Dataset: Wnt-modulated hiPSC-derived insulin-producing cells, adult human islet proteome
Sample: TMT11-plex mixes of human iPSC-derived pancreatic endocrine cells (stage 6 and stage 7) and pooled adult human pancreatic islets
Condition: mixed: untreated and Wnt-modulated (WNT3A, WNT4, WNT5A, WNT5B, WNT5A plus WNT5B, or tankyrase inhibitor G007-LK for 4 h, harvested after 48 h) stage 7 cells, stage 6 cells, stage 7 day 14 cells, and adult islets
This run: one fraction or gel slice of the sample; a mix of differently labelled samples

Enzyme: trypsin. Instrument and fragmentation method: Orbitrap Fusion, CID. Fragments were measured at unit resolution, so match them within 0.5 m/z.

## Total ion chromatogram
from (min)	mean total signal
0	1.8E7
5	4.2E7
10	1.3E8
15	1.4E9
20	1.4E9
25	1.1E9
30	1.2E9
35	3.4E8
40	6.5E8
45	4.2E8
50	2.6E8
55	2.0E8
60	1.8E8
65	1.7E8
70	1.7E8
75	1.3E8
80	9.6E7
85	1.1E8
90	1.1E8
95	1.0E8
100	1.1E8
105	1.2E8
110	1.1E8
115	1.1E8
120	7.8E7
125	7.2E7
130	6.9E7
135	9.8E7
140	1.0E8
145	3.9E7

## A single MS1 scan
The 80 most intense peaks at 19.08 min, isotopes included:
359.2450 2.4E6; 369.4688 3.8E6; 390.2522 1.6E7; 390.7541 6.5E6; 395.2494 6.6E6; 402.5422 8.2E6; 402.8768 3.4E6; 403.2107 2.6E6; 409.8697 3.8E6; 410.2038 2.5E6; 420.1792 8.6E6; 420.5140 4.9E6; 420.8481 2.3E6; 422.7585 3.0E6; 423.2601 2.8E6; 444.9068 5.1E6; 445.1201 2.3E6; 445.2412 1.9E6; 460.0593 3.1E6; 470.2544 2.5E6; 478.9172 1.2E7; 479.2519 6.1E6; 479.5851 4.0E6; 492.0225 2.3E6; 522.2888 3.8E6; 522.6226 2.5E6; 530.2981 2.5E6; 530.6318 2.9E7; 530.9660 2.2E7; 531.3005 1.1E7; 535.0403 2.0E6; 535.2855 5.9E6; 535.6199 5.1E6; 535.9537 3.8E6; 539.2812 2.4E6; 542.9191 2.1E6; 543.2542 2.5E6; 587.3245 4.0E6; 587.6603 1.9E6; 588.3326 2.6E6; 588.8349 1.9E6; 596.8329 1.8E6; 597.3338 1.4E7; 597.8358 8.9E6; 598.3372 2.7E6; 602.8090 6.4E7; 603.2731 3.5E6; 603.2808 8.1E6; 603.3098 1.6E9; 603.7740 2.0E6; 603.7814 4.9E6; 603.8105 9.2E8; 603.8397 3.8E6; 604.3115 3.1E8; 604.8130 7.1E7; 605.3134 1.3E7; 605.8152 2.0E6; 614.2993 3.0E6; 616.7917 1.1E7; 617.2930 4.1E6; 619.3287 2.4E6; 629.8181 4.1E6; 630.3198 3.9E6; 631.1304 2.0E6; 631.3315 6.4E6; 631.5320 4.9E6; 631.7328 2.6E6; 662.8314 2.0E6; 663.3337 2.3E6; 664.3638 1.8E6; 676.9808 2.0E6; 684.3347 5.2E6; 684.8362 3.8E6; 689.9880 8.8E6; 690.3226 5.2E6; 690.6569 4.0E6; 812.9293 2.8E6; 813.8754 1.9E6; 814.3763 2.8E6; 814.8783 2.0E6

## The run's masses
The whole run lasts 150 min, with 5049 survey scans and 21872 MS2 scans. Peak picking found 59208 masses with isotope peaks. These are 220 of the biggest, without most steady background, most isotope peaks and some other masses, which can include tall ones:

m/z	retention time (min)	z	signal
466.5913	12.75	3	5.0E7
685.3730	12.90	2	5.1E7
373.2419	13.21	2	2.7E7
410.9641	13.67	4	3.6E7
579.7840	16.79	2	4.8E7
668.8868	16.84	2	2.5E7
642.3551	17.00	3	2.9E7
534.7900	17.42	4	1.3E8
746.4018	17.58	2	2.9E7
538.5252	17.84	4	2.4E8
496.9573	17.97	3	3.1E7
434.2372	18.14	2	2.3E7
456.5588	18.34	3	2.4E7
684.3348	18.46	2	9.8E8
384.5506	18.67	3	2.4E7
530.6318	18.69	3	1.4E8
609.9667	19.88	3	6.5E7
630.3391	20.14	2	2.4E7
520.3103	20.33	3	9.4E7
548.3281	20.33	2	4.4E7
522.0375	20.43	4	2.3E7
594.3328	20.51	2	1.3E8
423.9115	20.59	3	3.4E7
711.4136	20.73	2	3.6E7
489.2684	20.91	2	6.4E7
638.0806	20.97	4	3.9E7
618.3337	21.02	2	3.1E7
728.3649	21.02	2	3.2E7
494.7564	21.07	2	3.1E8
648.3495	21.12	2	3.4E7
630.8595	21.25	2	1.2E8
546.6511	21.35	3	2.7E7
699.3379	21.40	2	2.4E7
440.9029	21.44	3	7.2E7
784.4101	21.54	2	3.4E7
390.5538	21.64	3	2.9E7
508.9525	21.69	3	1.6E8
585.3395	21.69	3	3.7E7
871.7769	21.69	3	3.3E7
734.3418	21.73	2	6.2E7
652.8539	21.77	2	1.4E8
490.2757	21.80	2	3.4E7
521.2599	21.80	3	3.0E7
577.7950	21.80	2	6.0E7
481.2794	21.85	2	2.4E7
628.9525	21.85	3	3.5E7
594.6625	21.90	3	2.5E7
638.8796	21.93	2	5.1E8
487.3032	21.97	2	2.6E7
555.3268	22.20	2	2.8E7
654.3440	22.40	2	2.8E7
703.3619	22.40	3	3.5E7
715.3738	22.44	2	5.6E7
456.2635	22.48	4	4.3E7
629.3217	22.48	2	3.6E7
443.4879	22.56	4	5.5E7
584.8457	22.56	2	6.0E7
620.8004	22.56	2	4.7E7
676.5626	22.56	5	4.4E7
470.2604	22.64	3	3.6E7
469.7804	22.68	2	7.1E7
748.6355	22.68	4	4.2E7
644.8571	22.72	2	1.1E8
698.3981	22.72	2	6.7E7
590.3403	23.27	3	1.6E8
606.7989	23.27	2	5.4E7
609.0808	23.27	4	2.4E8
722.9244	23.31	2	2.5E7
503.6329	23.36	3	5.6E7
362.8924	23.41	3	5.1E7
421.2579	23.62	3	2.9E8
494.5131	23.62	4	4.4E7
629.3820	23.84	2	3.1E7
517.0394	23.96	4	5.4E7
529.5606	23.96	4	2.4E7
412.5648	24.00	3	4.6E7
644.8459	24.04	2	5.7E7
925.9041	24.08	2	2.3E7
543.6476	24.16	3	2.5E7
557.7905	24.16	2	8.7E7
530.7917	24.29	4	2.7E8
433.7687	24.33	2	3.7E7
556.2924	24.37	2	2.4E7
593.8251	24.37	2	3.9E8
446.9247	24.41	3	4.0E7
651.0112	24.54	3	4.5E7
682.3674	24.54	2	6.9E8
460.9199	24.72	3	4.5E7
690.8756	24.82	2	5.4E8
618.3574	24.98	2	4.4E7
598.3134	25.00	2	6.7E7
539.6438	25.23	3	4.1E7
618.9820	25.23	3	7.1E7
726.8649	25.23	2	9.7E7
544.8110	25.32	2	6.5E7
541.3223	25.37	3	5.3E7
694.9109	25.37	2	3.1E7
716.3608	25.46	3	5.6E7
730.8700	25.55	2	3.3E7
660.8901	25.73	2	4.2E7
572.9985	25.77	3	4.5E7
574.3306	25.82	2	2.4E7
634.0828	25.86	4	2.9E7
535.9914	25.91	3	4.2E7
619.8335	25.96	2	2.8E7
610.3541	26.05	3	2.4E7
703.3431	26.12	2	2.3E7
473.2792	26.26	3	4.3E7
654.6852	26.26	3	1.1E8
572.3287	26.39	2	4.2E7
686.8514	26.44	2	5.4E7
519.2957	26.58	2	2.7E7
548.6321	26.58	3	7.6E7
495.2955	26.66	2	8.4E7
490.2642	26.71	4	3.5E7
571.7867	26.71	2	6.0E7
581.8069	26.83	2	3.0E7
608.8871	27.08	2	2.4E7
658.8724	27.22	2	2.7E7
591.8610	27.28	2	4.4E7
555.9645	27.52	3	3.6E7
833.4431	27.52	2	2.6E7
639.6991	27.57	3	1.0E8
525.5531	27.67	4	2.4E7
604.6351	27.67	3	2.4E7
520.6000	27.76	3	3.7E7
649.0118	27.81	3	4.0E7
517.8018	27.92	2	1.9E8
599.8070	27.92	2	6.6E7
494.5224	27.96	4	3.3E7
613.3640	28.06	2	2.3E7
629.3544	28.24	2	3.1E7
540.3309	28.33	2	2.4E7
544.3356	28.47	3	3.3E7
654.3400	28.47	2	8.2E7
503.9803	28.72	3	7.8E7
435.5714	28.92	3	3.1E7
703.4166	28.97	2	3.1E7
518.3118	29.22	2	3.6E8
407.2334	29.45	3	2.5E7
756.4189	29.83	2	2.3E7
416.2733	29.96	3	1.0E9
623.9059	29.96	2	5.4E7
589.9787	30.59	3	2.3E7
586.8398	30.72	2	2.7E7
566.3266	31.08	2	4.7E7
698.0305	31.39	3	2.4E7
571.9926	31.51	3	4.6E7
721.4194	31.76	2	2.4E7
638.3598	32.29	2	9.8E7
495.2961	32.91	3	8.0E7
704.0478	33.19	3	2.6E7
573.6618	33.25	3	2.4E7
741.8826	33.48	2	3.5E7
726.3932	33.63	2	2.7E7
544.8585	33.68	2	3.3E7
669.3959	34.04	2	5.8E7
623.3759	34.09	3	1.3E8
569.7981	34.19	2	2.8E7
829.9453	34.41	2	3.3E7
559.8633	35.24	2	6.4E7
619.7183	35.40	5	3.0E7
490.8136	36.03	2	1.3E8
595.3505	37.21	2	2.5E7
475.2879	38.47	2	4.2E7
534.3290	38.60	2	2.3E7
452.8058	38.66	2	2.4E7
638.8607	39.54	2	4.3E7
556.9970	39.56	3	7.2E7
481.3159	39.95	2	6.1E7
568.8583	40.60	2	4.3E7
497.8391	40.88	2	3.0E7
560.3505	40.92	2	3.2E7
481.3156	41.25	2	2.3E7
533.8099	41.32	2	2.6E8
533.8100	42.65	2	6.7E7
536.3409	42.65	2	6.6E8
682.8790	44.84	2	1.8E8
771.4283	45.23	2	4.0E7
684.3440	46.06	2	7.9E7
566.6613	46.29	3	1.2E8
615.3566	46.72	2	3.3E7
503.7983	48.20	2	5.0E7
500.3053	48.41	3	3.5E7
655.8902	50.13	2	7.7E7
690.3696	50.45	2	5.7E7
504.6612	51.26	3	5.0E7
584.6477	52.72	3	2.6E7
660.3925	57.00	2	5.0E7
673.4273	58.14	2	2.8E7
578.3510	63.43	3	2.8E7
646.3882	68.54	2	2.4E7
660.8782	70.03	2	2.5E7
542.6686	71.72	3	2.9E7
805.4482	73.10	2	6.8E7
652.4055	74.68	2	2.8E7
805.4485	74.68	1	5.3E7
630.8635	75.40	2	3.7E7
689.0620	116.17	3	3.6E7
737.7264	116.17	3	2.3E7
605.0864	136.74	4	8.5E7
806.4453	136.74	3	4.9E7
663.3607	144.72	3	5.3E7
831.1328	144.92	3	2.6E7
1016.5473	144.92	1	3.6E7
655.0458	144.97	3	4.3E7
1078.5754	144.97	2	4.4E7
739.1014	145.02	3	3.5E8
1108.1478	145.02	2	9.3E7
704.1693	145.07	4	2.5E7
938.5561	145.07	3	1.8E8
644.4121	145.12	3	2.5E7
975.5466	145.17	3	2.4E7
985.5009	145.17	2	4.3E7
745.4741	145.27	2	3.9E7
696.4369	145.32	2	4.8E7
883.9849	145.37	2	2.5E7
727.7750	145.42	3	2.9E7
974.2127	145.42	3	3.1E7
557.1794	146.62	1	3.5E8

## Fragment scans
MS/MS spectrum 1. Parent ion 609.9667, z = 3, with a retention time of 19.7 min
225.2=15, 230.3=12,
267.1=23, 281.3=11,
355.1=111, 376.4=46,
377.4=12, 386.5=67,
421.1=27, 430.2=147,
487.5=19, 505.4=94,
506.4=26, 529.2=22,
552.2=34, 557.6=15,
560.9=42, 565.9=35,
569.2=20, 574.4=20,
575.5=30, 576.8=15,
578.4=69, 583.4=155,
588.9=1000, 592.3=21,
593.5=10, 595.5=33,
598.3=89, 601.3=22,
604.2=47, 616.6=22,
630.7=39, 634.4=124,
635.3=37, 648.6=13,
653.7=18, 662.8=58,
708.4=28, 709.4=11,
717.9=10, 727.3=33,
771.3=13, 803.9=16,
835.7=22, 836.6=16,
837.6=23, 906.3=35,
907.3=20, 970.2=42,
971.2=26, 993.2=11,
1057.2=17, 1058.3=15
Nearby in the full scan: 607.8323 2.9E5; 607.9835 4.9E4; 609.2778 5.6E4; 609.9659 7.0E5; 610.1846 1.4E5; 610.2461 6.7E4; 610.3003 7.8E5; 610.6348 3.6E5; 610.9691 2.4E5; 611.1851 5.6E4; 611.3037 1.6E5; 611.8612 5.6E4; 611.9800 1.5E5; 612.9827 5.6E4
Rank 1: (+229.16)-TFTEM(+15.99)DSHEEK(+229.16)
Confidence: high, 99%
Runners-up: none found
Fragment assignments:
mz,ion
376.4,y1
505.4,y2
634.4,y3
430.2,y5++
560.9,y7++
708.4,b4
355.1,b4++
529.2,b7++
588.9,b8-H2O++
377.4,y1 iso1
506.4,y2 iso1
635.3,y3 iso1
709.4,b4 iso1

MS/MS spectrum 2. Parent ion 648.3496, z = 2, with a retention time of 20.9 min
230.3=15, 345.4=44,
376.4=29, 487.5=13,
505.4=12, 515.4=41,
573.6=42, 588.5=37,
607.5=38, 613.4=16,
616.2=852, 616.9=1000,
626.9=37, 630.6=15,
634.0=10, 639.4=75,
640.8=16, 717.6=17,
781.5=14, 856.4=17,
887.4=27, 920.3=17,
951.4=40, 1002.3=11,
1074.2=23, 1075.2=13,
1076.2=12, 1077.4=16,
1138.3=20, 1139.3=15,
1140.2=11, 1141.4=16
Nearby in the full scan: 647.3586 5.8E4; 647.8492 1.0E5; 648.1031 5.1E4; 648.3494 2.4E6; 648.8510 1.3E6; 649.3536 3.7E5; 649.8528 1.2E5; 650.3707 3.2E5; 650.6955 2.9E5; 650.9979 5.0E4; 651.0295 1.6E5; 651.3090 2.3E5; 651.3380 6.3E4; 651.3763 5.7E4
Rank 1: (+229.16)-DGLEM(+15.99)EK(+229.16)
Confidence: fairly high, 90%
Runners-up: none found
Fragment assignments:
mz,ion
376.4,y1
505.4,y2
951.4,y6
345.4,b1
515.4,b3
639.4,parent-H2O++

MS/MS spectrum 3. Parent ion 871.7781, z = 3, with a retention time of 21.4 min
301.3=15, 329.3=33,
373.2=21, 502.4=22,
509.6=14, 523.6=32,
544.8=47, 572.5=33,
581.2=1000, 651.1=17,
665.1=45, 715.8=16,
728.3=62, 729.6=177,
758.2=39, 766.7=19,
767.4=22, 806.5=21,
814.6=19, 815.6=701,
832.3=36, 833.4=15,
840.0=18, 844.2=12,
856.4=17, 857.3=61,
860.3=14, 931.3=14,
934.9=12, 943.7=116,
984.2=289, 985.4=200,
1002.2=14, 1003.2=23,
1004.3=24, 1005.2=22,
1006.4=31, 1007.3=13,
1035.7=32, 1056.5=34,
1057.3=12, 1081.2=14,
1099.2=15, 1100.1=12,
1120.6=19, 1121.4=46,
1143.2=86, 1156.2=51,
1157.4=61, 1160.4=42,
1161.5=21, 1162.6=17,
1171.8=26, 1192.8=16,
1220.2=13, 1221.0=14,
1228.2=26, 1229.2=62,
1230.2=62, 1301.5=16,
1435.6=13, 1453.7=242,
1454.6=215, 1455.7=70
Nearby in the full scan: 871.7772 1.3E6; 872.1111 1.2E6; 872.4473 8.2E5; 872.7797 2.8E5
Rank 1: (+229.16)-VSQGSK(+229.16)DPAEGDGAQPEETPR
Confidence: high, 99%
Runners-up: none found
Fragment assignments:
mz,ion
373.2,y3
728.3,y6
984.2,y9
1453.7,y14
1035.7,y18++
1143.2,y20++
329.3,b1
1160.4,b7
581.2,b7++
729.6,b10++
815.6,b12++
943.7,b15++
1056.5,b17++
806.5,b12-H2O++
985.4,y9 iso1
1161.5,b7 iso1
1454.6,y14 iso1

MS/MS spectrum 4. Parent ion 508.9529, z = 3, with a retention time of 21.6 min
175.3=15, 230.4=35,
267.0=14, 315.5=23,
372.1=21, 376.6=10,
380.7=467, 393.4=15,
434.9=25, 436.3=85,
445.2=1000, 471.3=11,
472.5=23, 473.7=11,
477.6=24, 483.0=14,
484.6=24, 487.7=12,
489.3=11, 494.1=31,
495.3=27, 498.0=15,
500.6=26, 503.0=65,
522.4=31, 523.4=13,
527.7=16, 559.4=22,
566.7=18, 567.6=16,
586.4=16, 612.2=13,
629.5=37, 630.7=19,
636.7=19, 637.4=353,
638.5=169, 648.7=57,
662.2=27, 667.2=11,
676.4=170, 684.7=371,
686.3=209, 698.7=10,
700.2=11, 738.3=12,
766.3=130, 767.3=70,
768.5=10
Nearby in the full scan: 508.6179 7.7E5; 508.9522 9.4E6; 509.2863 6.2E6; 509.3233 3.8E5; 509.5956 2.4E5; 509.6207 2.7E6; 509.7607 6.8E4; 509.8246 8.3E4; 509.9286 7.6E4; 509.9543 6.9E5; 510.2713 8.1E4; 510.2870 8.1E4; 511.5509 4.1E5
Rank 1: (+229.16)-YEDEINK(+229.16)R
Confidence: fairly high, 85%
Runners-up: none found
Fragment assignments:
mz,ion
380.7,y4++
445.2,y5++
522.4,b2
637.4,b3
766.3,b4
629.5,y3-NH3
523.4,b2 iso1
638.5,b3 iso1
767.3,b4 iso1

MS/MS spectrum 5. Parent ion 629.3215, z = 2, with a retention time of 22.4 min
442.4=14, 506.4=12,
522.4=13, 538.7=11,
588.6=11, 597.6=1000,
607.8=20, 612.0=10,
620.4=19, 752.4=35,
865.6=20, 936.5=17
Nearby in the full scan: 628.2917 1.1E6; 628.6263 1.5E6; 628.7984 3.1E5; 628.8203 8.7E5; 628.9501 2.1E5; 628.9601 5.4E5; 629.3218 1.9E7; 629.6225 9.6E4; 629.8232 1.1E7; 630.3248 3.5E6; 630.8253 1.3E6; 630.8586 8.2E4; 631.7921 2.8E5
Rank 1: (+229.16)-YETELAM(+15.99)R
Confidence: fairly high, 90%
Runners-up: none found
Fragment assignments:
mz,ion
522.4,b2
752.4,b4

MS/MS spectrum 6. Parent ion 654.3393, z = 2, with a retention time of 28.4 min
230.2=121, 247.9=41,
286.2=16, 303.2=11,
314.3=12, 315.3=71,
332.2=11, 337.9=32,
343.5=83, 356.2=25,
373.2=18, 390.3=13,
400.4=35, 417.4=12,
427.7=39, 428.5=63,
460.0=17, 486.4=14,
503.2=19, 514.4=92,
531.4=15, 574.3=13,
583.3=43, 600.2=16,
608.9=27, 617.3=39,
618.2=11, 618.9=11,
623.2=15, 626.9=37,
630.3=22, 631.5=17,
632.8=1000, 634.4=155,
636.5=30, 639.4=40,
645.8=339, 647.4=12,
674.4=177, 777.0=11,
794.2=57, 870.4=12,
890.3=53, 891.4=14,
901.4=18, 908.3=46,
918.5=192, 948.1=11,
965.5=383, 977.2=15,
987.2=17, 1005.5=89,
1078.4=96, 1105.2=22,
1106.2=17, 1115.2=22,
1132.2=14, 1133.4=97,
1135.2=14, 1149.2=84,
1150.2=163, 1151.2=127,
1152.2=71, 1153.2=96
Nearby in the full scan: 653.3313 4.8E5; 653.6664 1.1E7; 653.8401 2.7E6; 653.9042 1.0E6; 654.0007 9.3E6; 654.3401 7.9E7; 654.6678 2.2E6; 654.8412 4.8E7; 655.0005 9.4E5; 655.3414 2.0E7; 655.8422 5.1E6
Rank 1: (+229.16)-IGNC(+57.02)PFSQR
Confidence: high, 99%
Runners-up: none found
Fragment assignments:
mz,ion
634.4,y5
794.2,y6
908.3,y7
965.5,y8
343.5,b1
400.4,b2
514.4,b3
674.4,b4
918.5,b6
1005.5,b7
1133.4,b8
617.3,y5-NH3
890.3,y7-H2O
315.3,a1
645.8,parent-H2O++
618.2,y5-NH3 iso1

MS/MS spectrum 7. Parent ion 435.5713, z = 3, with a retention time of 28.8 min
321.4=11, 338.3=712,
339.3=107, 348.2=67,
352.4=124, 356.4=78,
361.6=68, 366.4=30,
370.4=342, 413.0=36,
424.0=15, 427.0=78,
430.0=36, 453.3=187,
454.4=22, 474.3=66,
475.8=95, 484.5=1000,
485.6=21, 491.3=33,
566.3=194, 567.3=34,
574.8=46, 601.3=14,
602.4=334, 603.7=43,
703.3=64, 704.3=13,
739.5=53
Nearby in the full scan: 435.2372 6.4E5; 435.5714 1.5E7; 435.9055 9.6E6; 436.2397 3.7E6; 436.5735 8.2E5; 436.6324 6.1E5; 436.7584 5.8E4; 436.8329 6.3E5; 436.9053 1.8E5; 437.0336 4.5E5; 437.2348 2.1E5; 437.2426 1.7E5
Rank 1: (+229.16)-MLQHIDYR
Confidence: high, 99%
Runners-up: none found
Fragment assignments:
mz,ion
338.3,y2
453.3,y3
566.3,y4
352.4,y5++
474.3,b2
602.4,b3
739.5,b4
370.4,b4++
427.0,b5++
484.5,b6++
454.4,y3 iso1
567.3,y4 iso1

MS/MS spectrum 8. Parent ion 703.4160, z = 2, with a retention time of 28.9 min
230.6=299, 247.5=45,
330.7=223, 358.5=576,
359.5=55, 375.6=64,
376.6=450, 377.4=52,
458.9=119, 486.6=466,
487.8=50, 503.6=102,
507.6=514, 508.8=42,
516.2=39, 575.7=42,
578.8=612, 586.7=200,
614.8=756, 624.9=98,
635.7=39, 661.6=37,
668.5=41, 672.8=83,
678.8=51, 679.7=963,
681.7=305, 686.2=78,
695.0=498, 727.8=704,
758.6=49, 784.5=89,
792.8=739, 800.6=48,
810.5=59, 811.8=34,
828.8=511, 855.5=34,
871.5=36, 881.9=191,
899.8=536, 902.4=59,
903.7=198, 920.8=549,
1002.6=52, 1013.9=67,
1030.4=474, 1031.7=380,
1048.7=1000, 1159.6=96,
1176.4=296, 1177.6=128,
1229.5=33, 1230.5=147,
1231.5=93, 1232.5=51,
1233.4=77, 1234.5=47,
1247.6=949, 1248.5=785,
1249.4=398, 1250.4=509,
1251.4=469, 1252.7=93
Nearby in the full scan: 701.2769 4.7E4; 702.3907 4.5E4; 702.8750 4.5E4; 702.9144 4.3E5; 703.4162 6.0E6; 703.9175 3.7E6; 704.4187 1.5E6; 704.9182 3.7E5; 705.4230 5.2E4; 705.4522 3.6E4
Rank 1: (+229.16)-QQQLTAMK(+229.16)
Confidence: high, 99%
Runners-up: none found
Fragment assignments:
mz,ion
376.6,y1
507.6,y2
679.7,y4
792.8,y5
920.8,y6
1048.7,y7
358.5,b1
486.6,b2
614.8,b3
727.8,b4
828.8,b5
899.8,b6
903.7,y6-NH3
811.8,b5-NH3
881.9,b6-H2O
1013.9,b7-NH3
586.7,a3
377.4,y1 iso1
487.8,b2 iso1
508.8,y2 iso1

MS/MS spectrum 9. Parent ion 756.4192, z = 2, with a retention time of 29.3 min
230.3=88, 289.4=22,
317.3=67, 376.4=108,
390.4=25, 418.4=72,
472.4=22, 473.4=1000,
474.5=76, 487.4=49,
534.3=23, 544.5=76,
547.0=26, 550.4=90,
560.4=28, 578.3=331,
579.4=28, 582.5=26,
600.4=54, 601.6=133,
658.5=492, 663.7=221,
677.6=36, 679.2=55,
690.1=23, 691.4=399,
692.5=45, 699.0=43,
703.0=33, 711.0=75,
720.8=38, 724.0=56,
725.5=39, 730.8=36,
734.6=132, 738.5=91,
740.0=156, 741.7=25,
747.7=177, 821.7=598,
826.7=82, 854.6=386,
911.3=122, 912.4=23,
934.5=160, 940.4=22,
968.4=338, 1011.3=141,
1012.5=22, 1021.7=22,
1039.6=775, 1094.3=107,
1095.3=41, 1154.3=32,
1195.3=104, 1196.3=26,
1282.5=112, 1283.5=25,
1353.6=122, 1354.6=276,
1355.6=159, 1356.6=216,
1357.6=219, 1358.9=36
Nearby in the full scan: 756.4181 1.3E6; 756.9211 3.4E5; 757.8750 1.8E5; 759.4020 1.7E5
Rank 1: (+229.16)-STC(+57.02)IYGGAPK(+229.16)
Confidence: high, 99%
Runners-up: none found
Fragment assignments:
mz,ion
376.4,y1
473.4,y2
544.5,y3
601.6,y4
658.5,y5
821.7,y6
934.5,y7
317.3,b1
418.4,b2
578.3,b3
691.4,b4
854.6,b5
911.3,b6
968.4,b7
1039.6,b8
560.4,b3-H2O
1021.7,b8-H2O
289.4,a1
390.4,a2
550.4,a3
747.7,parent-H2O++
474.5,y2 iso1
579.4,b3 iso1
692.5,b4 iso1
912.4,b6 iso1

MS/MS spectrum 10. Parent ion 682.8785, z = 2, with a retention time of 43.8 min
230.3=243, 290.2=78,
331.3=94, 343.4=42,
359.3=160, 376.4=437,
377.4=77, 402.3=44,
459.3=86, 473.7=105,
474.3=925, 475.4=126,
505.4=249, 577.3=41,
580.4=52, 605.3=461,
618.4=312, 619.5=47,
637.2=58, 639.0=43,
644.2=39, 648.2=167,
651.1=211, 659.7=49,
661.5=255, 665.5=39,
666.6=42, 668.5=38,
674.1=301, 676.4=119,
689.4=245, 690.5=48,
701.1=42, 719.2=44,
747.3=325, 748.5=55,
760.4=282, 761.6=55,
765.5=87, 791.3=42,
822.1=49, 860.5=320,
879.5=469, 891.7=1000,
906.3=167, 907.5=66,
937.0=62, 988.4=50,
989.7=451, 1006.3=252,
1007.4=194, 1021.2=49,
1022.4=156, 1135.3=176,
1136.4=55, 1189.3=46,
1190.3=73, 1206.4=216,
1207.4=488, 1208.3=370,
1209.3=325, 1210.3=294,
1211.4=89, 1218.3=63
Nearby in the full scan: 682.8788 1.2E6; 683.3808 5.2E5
Rank 1: (+229.16)-EDMAALEK(+229.16)
Confidence: high, 99%
Runners-up: none found
Fragment assignments:
mz,ion
376.4,y1
505.4,y2
618.4,y3
689.4,y4
760.4,y5
891.7,y6
359.3,b1
474.3,b2
605.3,b3
676.4,b4
747.3,b5
860.5,b6
989.7,b7
331.3,a1
577.3,a3
674.1,parent-H2O++
377.4,y1 iso1
475.4,b2 iso1
619.5,y3 iso1
690.5,y4 iso1
748.5,b5 iso1
761.6,y5 iso1

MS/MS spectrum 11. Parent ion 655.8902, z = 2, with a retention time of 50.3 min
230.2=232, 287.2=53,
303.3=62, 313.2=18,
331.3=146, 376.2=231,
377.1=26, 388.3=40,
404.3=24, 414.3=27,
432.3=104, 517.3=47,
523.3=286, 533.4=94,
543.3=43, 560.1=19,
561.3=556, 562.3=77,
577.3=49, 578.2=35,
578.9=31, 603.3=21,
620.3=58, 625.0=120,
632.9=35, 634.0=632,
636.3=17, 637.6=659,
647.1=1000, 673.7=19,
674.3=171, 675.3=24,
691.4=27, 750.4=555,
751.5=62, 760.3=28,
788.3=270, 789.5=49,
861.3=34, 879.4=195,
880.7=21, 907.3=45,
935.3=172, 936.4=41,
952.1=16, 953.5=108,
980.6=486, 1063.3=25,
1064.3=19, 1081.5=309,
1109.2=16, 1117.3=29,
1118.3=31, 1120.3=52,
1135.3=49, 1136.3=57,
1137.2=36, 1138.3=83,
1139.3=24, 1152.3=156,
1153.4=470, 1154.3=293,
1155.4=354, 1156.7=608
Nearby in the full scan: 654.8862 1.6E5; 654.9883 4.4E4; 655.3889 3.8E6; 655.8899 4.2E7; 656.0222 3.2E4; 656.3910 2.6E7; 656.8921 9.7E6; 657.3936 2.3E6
Rank 1: (+229.16)-TTEINFK(+229.16)
Confidence: high, 99%
Runners-up: none found
Fragment assignments:
mz,ion
376.2,y1
523.3,y2
637.6,y3
750.4,y4
879.4,y5
980.6,y6
331.3,b1
432.3,b2
561.3,b3
674.3,b4
788.3,b5
935.3,b6
620.3,y3-NH3
414.3,b2-H2O
543.3,b3-H2O
303.3,a1
404.3,a2
533.4,a3
760.3,a5
647.1,parent-H2O++
377.1,y1 iso1
562.3,b3 iso1
675.3,b4 iso1
751.5,y4 iso1
789.5,b5 iso1
936.4,b6 iso1

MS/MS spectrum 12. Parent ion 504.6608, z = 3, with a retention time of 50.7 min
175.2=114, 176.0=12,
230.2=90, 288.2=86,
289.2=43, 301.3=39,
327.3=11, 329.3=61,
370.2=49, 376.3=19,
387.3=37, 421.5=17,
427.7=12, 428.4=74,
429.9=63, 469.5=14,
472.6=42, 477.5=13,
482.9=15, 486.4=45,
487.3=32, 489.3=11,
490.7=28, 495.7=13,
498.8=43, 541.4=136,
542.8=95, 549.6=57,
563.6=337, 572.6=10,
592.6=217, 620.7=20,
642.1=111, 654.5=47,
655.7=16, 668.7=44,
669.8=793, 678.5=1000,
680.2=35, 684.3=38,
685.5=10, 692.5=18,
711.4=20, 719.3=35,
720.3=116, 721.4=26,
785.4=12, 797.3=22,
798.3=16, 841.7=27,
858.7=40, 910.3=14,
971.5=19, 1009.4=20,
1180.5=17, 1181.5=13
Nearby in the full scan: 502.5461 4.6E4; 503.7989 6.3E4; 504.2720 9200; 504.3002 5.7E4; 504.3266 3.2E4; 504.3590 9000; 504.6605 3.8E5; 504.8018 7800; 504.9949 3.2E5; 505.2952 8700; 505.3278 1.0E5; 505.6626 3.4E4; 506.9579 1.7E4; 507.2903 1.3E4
Rank 1: (+229.16)-VVLIGGK(+229.16)PDR
Confidence: high, 99%
Runners-up: none found
Fragment assignments:
mz,ion
175.2,y1
387.3,y3
429.9,y6++
486.4,y7++
542.8,y8++
592.6,y9++
329.3,b1
428.4,b2
541.4,b3
654.5,b4
563.6,b7++
669.8,b9++
370.2,y3-NH3
301.3,a1
498.8,parent-H2O+++
655.7,b4 iso1

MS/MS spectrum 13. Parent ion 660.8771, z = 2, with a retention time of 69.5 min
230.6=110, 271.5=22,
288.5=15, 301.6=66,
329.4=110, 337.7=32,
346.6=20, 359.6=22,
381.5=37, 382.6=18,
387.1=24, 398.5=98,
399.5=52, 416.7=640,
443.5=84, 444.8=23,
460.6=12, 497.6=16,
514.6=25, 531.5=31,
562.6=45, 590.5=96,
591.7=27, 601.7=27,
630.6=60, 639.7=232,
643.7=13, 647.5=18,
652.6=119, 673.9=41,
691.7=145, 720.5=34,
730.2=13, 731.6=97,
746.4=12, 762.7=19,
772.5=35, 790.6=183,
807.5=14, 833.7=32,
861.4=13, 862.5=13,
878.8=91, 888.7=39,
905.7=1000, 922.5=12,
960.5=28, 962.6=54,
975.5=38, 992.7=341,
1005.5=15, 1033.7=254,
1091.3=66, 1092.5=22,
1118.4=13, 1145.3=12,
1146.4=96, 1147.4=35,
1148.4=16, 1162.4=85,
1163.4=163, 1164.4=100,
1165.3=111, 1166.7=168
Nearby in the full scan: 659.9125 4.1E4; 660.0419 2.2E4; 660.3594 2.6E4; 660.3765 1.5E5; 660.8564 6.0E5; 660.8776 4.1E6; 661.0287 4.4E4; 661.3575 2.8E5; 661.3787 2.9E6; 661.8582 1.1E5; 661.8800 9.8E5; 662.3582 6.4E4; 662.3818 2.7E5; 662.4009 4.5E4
Rank 1: (+229.16)-VNFTVDQIR
Confidence: high, 99%
Runners-up: none found
Fragment assignments:
mz,ion
531.5,y4
630.6,y5
731.6,y6
878.8,y7
992.7,y8
329.4,b1
443.5,b2
590.5,b3
691.7,b4
790.6,b5
905.7,b6
1033.7,b7
271.5,y2-NH3
514.6,y4-NH3
772.5,b5-H2O
888.7,b6-NH3
301.6,a1
562.6,a3
591.7,b3 iso1

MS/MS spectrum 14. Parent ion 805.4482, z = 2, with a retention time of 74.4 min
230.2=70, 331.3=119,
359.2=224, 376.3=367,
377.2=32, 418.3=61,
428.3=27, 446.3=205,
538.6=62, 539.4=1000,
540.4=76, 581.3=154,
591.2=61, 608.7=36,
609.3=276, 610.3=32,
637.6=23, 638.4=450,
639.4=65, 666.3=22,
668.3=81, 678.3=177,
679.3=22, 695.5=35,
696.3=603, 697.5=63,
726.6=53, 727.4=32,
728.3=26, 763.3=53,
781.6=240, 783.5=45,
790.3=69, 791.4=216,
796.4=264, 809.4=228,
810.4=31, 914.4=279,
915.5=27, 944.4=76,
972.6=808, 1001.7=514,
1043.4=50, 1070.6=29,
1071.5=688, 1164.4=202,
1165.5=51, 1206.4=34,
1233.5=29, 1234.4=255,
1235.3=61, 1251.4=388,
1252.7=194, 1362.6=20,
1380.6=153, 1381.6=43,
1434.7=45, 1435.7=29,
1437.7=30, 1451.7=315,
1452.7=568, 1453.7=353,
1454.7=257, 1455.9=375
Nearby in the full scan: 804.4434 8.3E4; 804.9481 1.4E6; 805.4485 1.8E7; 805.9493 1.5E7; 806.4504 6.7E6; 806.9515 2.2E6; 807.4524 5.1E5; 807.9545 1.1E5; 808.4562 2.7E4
Rank 1: (+229.16)-ESYSIYVYK(+229.16)
Confidence: high, 99%
Runners-up: none found
Fragment assignments:
mz,ion
376.3,y1
539.4,y2
638.4,y3
914.4,y5
1001.7,y6
1164.4,y7
1251.4,y8
359.2,b1
446.3,b2
609.3,b3
696.3,b4
809.4,b5
972.6,b6
1071.5,b7
783.5,y4-H2O
428.3,b2-H2O
591.2,b3-H2O
678.3,b4-H2O
791.4,b5-H2O
331.3,a1
418.3,a2
581.3,a3
668.3,a4
796.4,parent-H2O++
377.2,y1 iso1
540.4,y2 iso1
610.3,b3 iso1
639.4,y3 iso1
679.3,b4-H2O iso1
697.5,b4 iso1
810.4,b5 iso1
915.5,y5 iso1
1165.5,y7 iso1

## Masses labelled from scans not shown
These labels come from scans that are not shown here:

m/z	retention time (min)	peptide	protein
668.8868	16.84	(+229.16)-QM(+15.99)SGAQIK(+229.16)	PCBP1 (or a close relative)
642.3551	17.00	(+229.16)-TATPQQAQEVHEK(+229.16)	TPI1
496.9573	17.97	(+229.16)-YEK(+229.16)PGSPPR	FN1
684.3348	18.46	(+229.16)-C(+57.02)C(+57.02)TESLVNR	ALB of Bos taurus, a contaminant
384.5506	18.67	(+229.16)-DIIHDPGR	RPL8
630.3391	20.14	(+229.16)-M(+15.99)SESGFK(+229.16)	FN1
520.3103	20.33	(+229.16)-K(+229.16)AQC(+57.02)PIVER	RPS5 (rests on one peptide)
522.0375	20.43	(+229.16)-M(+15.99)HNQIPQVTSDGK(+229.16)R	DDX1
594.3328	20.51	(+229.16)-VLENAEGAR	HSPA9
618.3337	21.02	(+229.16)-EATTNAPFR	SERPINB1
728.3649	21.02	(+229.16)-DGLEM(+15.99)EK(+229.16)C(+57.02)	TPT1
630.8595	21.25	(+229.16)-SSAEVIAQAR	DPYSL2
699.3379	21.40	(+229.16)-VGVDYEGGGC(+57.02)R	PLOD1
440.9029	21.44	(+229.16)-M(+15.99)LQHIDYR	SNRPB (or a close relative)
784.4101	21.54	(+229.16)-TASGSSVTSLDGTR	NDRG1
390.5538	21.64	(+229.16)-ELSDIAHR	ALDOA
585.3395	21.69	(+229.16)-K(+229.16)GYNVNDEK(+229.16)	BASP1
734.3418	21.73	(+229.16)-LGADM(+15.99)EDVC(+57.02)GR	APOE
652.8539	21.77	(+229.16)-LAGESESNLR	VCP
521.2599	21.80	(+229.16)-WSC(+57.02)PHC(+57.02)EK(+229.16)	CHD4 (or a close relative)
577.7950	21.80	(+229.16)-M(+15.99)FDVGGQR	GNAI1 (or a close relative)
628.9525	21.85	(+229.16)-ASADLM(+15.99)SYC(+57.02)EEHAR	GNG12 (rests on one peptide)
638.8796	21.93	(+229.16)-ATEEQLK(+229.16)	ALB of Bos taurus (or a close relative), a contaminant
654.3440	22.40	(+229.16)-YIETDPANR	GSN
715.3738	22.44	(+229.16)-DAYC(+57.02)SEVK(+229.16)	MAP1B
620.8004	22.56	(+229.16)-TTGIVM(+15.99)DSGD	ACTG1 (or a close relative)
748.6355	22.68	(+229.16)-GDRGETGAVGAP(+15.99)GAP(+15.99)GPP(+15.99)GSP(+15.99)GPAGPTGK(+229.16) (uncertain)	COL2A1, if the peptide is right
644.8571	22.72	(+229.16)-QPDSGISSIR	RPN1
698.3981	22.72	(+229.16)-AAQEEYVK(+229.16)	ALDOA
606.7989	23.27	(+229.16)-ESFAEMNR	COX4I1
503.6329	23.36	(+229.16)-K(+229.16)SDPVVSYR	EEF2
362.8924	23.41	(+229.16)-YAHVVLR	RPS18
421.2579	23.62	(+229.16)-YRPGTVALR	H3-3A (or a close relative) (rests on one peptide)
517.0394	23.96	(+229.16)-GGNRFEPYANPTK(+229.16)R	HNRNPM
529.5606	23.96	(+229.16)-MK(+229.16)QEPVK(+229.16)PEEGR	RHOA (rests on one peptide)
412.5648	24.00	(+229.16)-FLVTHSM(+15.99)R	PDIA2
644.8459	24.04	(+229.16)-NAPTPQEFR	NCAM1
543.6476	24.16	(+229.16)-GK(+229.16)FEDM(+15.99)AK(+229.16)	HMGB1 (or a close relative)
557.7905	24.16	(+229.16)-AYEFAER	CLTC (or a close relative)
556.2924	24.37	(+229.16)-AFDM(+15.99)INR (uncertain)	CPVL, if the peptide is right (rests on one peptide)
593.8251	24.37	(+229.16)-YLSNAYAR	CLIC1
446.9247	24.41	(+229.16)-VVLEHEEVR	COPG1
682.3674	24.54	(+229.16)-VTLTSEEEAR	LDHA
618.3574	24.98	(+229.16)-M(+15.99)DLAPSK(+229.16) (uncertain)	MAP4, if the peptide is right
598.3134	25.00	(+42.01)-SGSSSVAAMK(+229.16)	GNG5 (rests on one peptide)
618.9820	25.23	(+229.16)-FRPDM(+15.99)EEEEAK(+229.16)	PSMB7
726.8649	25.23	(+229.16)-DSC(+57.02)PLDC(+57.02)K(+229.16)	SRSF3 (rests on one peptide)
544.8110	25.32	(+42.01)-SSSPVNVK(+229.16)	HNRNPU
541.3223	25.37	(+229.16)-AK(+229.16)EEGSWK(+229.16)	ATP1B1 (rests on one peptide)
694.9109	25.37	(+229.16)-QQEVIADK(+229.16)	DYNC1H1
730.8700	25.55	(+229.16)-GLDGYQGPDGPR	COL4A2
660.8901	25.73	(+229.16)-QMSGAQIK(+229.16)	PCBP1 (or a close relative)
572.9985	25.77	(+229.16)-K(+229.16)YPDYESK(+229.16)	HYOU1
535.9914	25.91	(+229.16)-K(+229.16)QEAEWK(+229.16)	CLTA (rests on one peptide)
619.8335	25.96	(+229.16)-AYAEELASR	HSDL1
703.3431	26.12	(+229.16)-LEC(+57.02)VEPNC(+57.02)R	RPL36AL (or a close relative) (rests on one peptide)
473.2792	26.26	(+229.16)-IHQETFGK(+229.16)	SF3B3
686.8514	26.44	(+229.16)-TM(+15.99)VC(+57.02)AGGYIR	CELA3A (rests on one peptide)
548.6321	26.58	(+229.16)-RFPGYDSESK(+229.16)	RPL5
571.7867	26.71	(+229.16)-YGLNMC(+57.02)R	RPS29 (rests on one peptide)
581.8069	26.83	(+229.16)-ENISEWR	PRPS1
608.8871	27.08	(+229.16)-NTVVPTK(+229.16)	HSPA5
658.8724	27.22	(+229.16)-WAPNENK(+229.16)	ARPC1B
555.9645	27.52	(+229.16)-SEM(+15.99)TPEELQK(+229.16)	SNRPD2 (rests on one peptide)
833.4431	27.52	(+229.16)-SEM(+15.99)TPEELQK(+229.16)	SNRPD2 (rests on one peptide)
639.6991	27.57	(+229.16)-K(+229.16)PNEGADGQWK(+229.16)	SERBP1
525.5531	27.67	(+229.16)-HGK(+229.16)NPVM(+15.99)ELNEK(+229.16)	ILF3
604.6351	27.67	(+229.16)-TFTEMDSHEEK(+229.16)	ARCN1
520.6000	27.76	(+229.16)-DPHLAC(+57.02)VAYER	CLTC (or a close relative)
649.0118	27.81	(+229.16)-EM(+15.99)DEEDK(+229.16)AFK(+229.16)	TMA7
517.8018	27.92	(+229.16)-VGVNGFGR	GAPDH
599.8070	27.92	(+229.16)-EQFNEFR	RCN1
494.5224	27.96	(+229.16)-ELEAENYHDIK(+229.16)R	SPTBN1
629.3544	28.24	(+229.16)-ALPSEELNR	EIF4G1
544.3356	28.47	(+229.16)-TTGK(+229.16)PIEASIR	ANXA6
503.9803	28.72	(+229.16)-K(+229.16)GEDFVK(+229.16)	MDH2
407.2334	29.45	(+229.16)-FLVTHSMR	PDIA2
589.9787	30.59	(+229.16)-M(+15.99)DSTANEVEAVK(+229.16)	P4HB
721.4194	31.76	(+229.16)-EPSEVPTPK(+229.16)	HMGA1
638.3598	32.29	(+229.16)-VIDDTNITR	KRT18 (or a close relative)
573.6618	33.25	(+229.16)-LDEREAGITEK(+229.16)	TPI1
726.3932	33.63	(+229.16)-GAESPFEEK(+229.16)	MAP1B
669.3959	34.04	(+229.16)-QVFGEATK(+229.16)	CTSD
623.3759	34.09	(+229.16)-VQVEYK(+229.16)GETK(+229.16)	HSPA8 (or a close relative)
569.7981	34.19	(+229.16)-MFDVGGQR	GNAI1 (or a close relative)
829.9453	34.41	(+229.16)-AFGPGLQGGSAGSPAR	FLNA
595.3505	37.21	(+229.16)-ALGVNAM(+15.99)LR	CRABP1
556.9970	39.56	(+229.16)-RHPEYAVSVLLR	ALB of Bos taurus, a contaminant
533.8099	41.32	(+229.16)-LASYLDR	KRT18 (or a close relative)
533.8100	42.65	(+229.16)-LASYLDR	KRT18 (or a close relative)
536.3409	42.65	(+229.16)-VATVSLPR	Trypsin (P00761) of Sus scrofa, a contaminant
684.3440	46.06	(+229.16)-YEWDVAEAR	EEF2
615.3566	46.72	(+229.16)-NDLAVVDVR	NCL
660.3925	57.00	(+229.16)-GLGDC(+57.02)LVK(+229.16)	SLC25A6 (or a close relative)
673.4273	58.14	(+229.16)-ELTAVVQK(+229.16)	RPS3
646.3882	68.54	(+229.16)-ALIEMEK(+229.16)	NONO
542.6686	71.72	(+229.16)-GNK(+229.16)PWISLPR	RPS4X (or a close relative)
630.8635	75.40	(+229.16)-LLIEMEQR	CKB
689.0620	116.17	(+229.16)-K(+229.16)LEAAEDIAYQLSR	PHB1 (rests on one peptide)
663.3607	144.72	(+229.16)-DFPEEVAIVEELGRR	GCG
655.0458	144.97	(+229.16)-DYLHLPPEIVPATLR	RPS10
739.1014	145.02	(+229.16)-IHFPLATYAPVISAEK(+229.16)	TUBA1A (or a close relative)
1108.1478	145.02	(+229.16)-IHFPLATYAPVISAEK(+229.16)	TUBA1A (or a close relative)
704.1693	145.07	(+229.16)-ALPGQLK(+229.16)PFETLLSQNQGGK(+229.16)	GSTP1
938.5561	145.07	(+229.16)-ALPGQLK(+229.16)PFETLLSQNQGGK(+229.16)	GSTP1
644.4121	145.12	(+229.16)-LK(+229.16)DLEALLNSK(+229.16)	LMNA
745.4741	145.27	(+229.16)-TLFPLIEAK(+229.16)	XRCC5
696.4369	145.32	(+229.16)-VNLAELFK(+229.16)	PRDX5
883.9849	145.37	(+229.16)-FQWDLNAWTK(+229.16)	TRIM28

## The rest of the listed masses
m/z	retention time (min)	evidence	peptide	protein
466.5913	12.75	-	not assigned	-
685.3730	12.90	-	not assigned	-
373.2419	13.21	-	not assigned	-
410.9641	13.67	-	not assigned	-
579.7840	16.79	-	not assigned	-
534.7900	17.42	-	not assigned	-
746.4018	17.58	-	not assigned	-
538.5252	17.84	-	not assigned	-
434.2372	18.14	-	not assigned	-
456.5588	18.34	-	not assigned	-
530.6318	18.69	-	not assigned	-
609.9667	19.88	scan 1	(+229.16)-TFTEM(+15.99)DSHEEK(+229.16)	ARCN1
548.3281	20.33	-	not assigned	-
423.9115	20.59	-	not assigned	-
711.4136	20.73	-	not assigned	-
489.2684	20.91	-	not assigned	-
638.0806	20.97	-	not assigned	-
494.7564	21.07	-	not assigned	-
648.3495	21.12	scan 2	(+229.16)-DGLEM(+15.99)EK(+229.16)	TPT1
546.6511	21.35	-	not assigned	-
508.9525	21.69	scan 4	(+229.16)-YEDEINK(+229.16)R	KRT8 (or a close relative)
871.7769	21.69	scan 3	(+229.16)-VSQGSK(+229.16)DPAEGDGAQPEETPR	GANAB
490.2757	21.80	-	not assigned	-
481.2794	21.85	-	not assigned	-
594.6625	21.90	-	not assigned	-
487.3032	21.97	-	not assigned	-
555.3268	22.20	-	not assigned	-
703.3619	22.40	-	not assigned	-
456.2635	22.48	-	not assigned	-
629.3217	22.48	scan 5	(+229.16)-YETELAM(+15.99)R	KRT18 (or a close relative)
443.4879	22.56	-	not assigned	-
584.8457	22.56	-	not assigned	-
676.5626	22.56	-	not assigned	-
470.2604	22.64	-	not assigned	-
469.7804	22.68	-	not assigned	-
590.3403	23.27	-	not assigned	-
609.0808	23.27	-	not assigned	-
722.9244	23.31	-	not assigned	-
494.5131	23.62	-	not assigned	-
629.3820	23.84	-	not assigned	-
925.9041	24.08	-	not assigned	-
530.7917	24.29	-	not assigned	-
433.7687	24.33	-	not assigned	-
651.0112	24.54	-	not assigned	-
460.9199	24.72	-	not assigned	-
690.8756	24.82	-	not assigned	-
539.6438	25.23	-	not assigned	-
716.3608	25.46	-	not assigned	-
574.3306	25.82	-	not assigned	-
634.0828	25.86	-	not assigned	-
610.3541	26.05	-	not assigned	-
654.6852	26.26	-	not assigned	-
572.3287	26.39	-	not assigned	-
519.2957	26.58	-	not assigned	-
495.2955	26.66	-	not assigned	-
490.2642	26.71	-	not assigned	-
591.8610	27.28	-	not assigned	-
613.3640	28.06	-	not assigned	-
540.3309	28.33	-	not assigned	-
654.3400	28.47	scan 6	(+229.16)-IGNC(+57.02)PFSQR	CLIC1 (or a close relative)
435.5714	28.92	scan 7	(+229.16)-MLQHIDYR	SNRPB (or a close relative)
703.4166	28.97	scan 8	(+229.16)-QQQLTAMK(+229.16)	MYH9 (or a close relative)
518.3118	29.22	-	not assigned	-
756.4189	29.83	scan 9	(+229.16)-STC(+57.02)IYGGAPK(+229.16)	DDX17 (or a close relative)
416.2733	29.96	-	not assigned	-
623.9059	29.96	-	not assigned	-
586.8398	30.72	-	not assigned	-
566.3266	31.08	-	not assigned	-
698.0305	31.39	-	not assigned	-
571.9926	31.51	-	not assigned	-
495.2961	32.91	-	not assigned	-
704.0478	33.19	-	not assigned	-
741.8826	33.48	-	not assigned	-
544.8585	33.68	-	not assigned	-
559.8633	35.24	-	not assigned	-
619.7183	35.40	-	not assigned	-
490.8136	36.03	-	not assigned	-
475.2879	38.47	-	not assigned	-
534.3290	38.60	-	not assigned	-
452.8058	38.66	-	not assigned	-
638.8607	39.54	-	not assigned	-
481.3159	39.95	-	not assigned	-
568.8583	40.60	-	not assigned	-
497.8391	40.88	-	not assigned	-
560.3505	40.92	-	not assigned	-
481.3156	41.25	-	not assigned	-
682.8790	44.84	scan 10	(+229.16)-EDMAALEK(+229.16)	TUBA1A (or a close relative)
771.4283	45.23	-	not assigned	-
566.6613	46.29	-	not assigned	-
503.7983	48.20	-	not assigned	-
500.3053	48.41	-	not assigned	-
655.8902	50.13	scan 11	(+229.16)-TTEINFK(+229.16)	CRABP1 (or a close relative)
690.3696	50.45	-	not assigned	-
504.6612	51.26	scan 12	(+229.16)-VVLIGGK(+229.16)PDR	HNRNPK
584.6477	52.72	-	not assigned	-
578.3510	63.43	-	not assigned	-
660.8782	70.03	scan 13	(+229.16)-VNFTVDQIR	EEF2
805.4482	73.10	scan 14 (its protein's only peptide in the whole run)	(+229.16)-ESYSIYVYK(+229.16)	H2BC11 (or a close relative) (rests on one peptide)
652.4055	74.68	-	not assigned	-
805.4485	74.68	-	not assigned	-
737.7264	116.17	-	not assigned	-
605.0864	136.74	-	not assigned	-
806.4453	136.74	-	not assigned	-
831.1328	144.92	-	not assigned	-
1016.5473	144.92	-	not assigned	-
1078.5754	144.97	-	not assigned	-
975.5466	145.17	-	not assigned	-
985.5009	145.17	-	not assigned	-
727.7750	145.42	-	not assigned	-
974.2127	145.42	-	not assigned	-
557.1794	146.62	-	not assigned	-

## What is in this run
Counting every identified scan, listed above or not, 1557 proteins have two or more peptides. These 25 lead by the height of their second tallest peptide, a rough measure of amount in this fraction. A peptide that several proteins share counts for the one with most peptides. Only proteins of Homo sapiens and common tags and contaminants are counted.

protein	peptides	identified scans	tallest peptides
Albumin (ALB, P02769, Bos taurus), a common contaminant	30	51	9.8E8 5.1E8 7.2E7
Elongation factor 2 (EEF2, P13639)	14	19	1.7E8 1.5E8 7.9E7
Stress-70 protein, mitochondrial (HSPA9, P38646)	12	16	1.3E8 9.9E7 1.5E7
Keratin, type I cytoskeletal 18 (KRT18, P05783)	10	13	2.6E8 9.8E7 3.6E7
Tubulin alpha-1A chain (TUBA1A, Q71U36) (or a close relative)	8	19	5.4E8 9.3E7 1.8E6
Chloride intracellular channel protein 1 (CLIC1, O00299)	3	4	3.9E8 8.2E7 1.2E7
Actin, cytoplasmic 2 (ACTG1, P63261) (or a close relative)	21	52	1.6E9 4.7E7 1.8E7
Coatomer subunit delta (ARCN1, P48444)	3	4	6.5E7 4.4E7 3.0E4
Alpha-enolase (ENO1, P06733)	9	14	2.1E8 3.8E7 4.0E6
Clathrin heavy chain 1 (CLTC, Q00610)	15	21	8.7E7 3.7E7 2.2E7
Neutral alpha-glucosidase AB (GANAB, Q14697)	6	6	7.7E7 3.3E7 2.3E6
Annexin A6 (ANXA6, P08133)	5	6	4.4E7 3.3E7 6.3E5
Translationally-controlled tumor protein (TPT1, P13693)	4	11	3.4E7 3.2E7 3.3E6
Fructose-bisphosphate aldolase A (ALDOA, P04075)	6	7	6.7E7 2.9E7 6.1E6
Microtubule-associated protein 1B (MAP1B, P46821)	8	8	5.6E7 2.7E7 5.1E6
Heterogeneous nuclear ribonucleoprotein U (HNRNPU, Q00839)	7	7	6.5E7 2.7E7 6.3E6
Cellular retinoic acid-binding protein 1 (CRABP1, P29762)	3	5	7.7E7 2.5E7 0
Fibronectin (FN1, P02751)	8	9	3.1E7 2.4E7 6.8E6
Triosephosphate isomerase (TPI1, P60174)	4	4	2.9E7 2.4E7 0
Protein disulfide-isomerase (P4HB, P07237)	5	9	2.4E7 2.3E7 1.2E7
Heat shock cognate 71 kDa protein (HSPA8, P11142)	12	20	1.3E8 2.2E7 2.0E7
Glyceraldehyde-3-phosphate dehydrogenase (GAPDH, P04406)	7	8	1.9E8 2.2E7 3.1E6
Nucleolin (NCL, P19338)	7	8	3.3E7 2.2E7 3.3E6
Large ribosomal subunit protein uL2 (RPL8, P62917)	2	2	2.4E7 2.2E7
Keratin, type II cytoskeletal 8 (KRT8, P05787)	10	35	1.6E8 2.1E7 1.1E7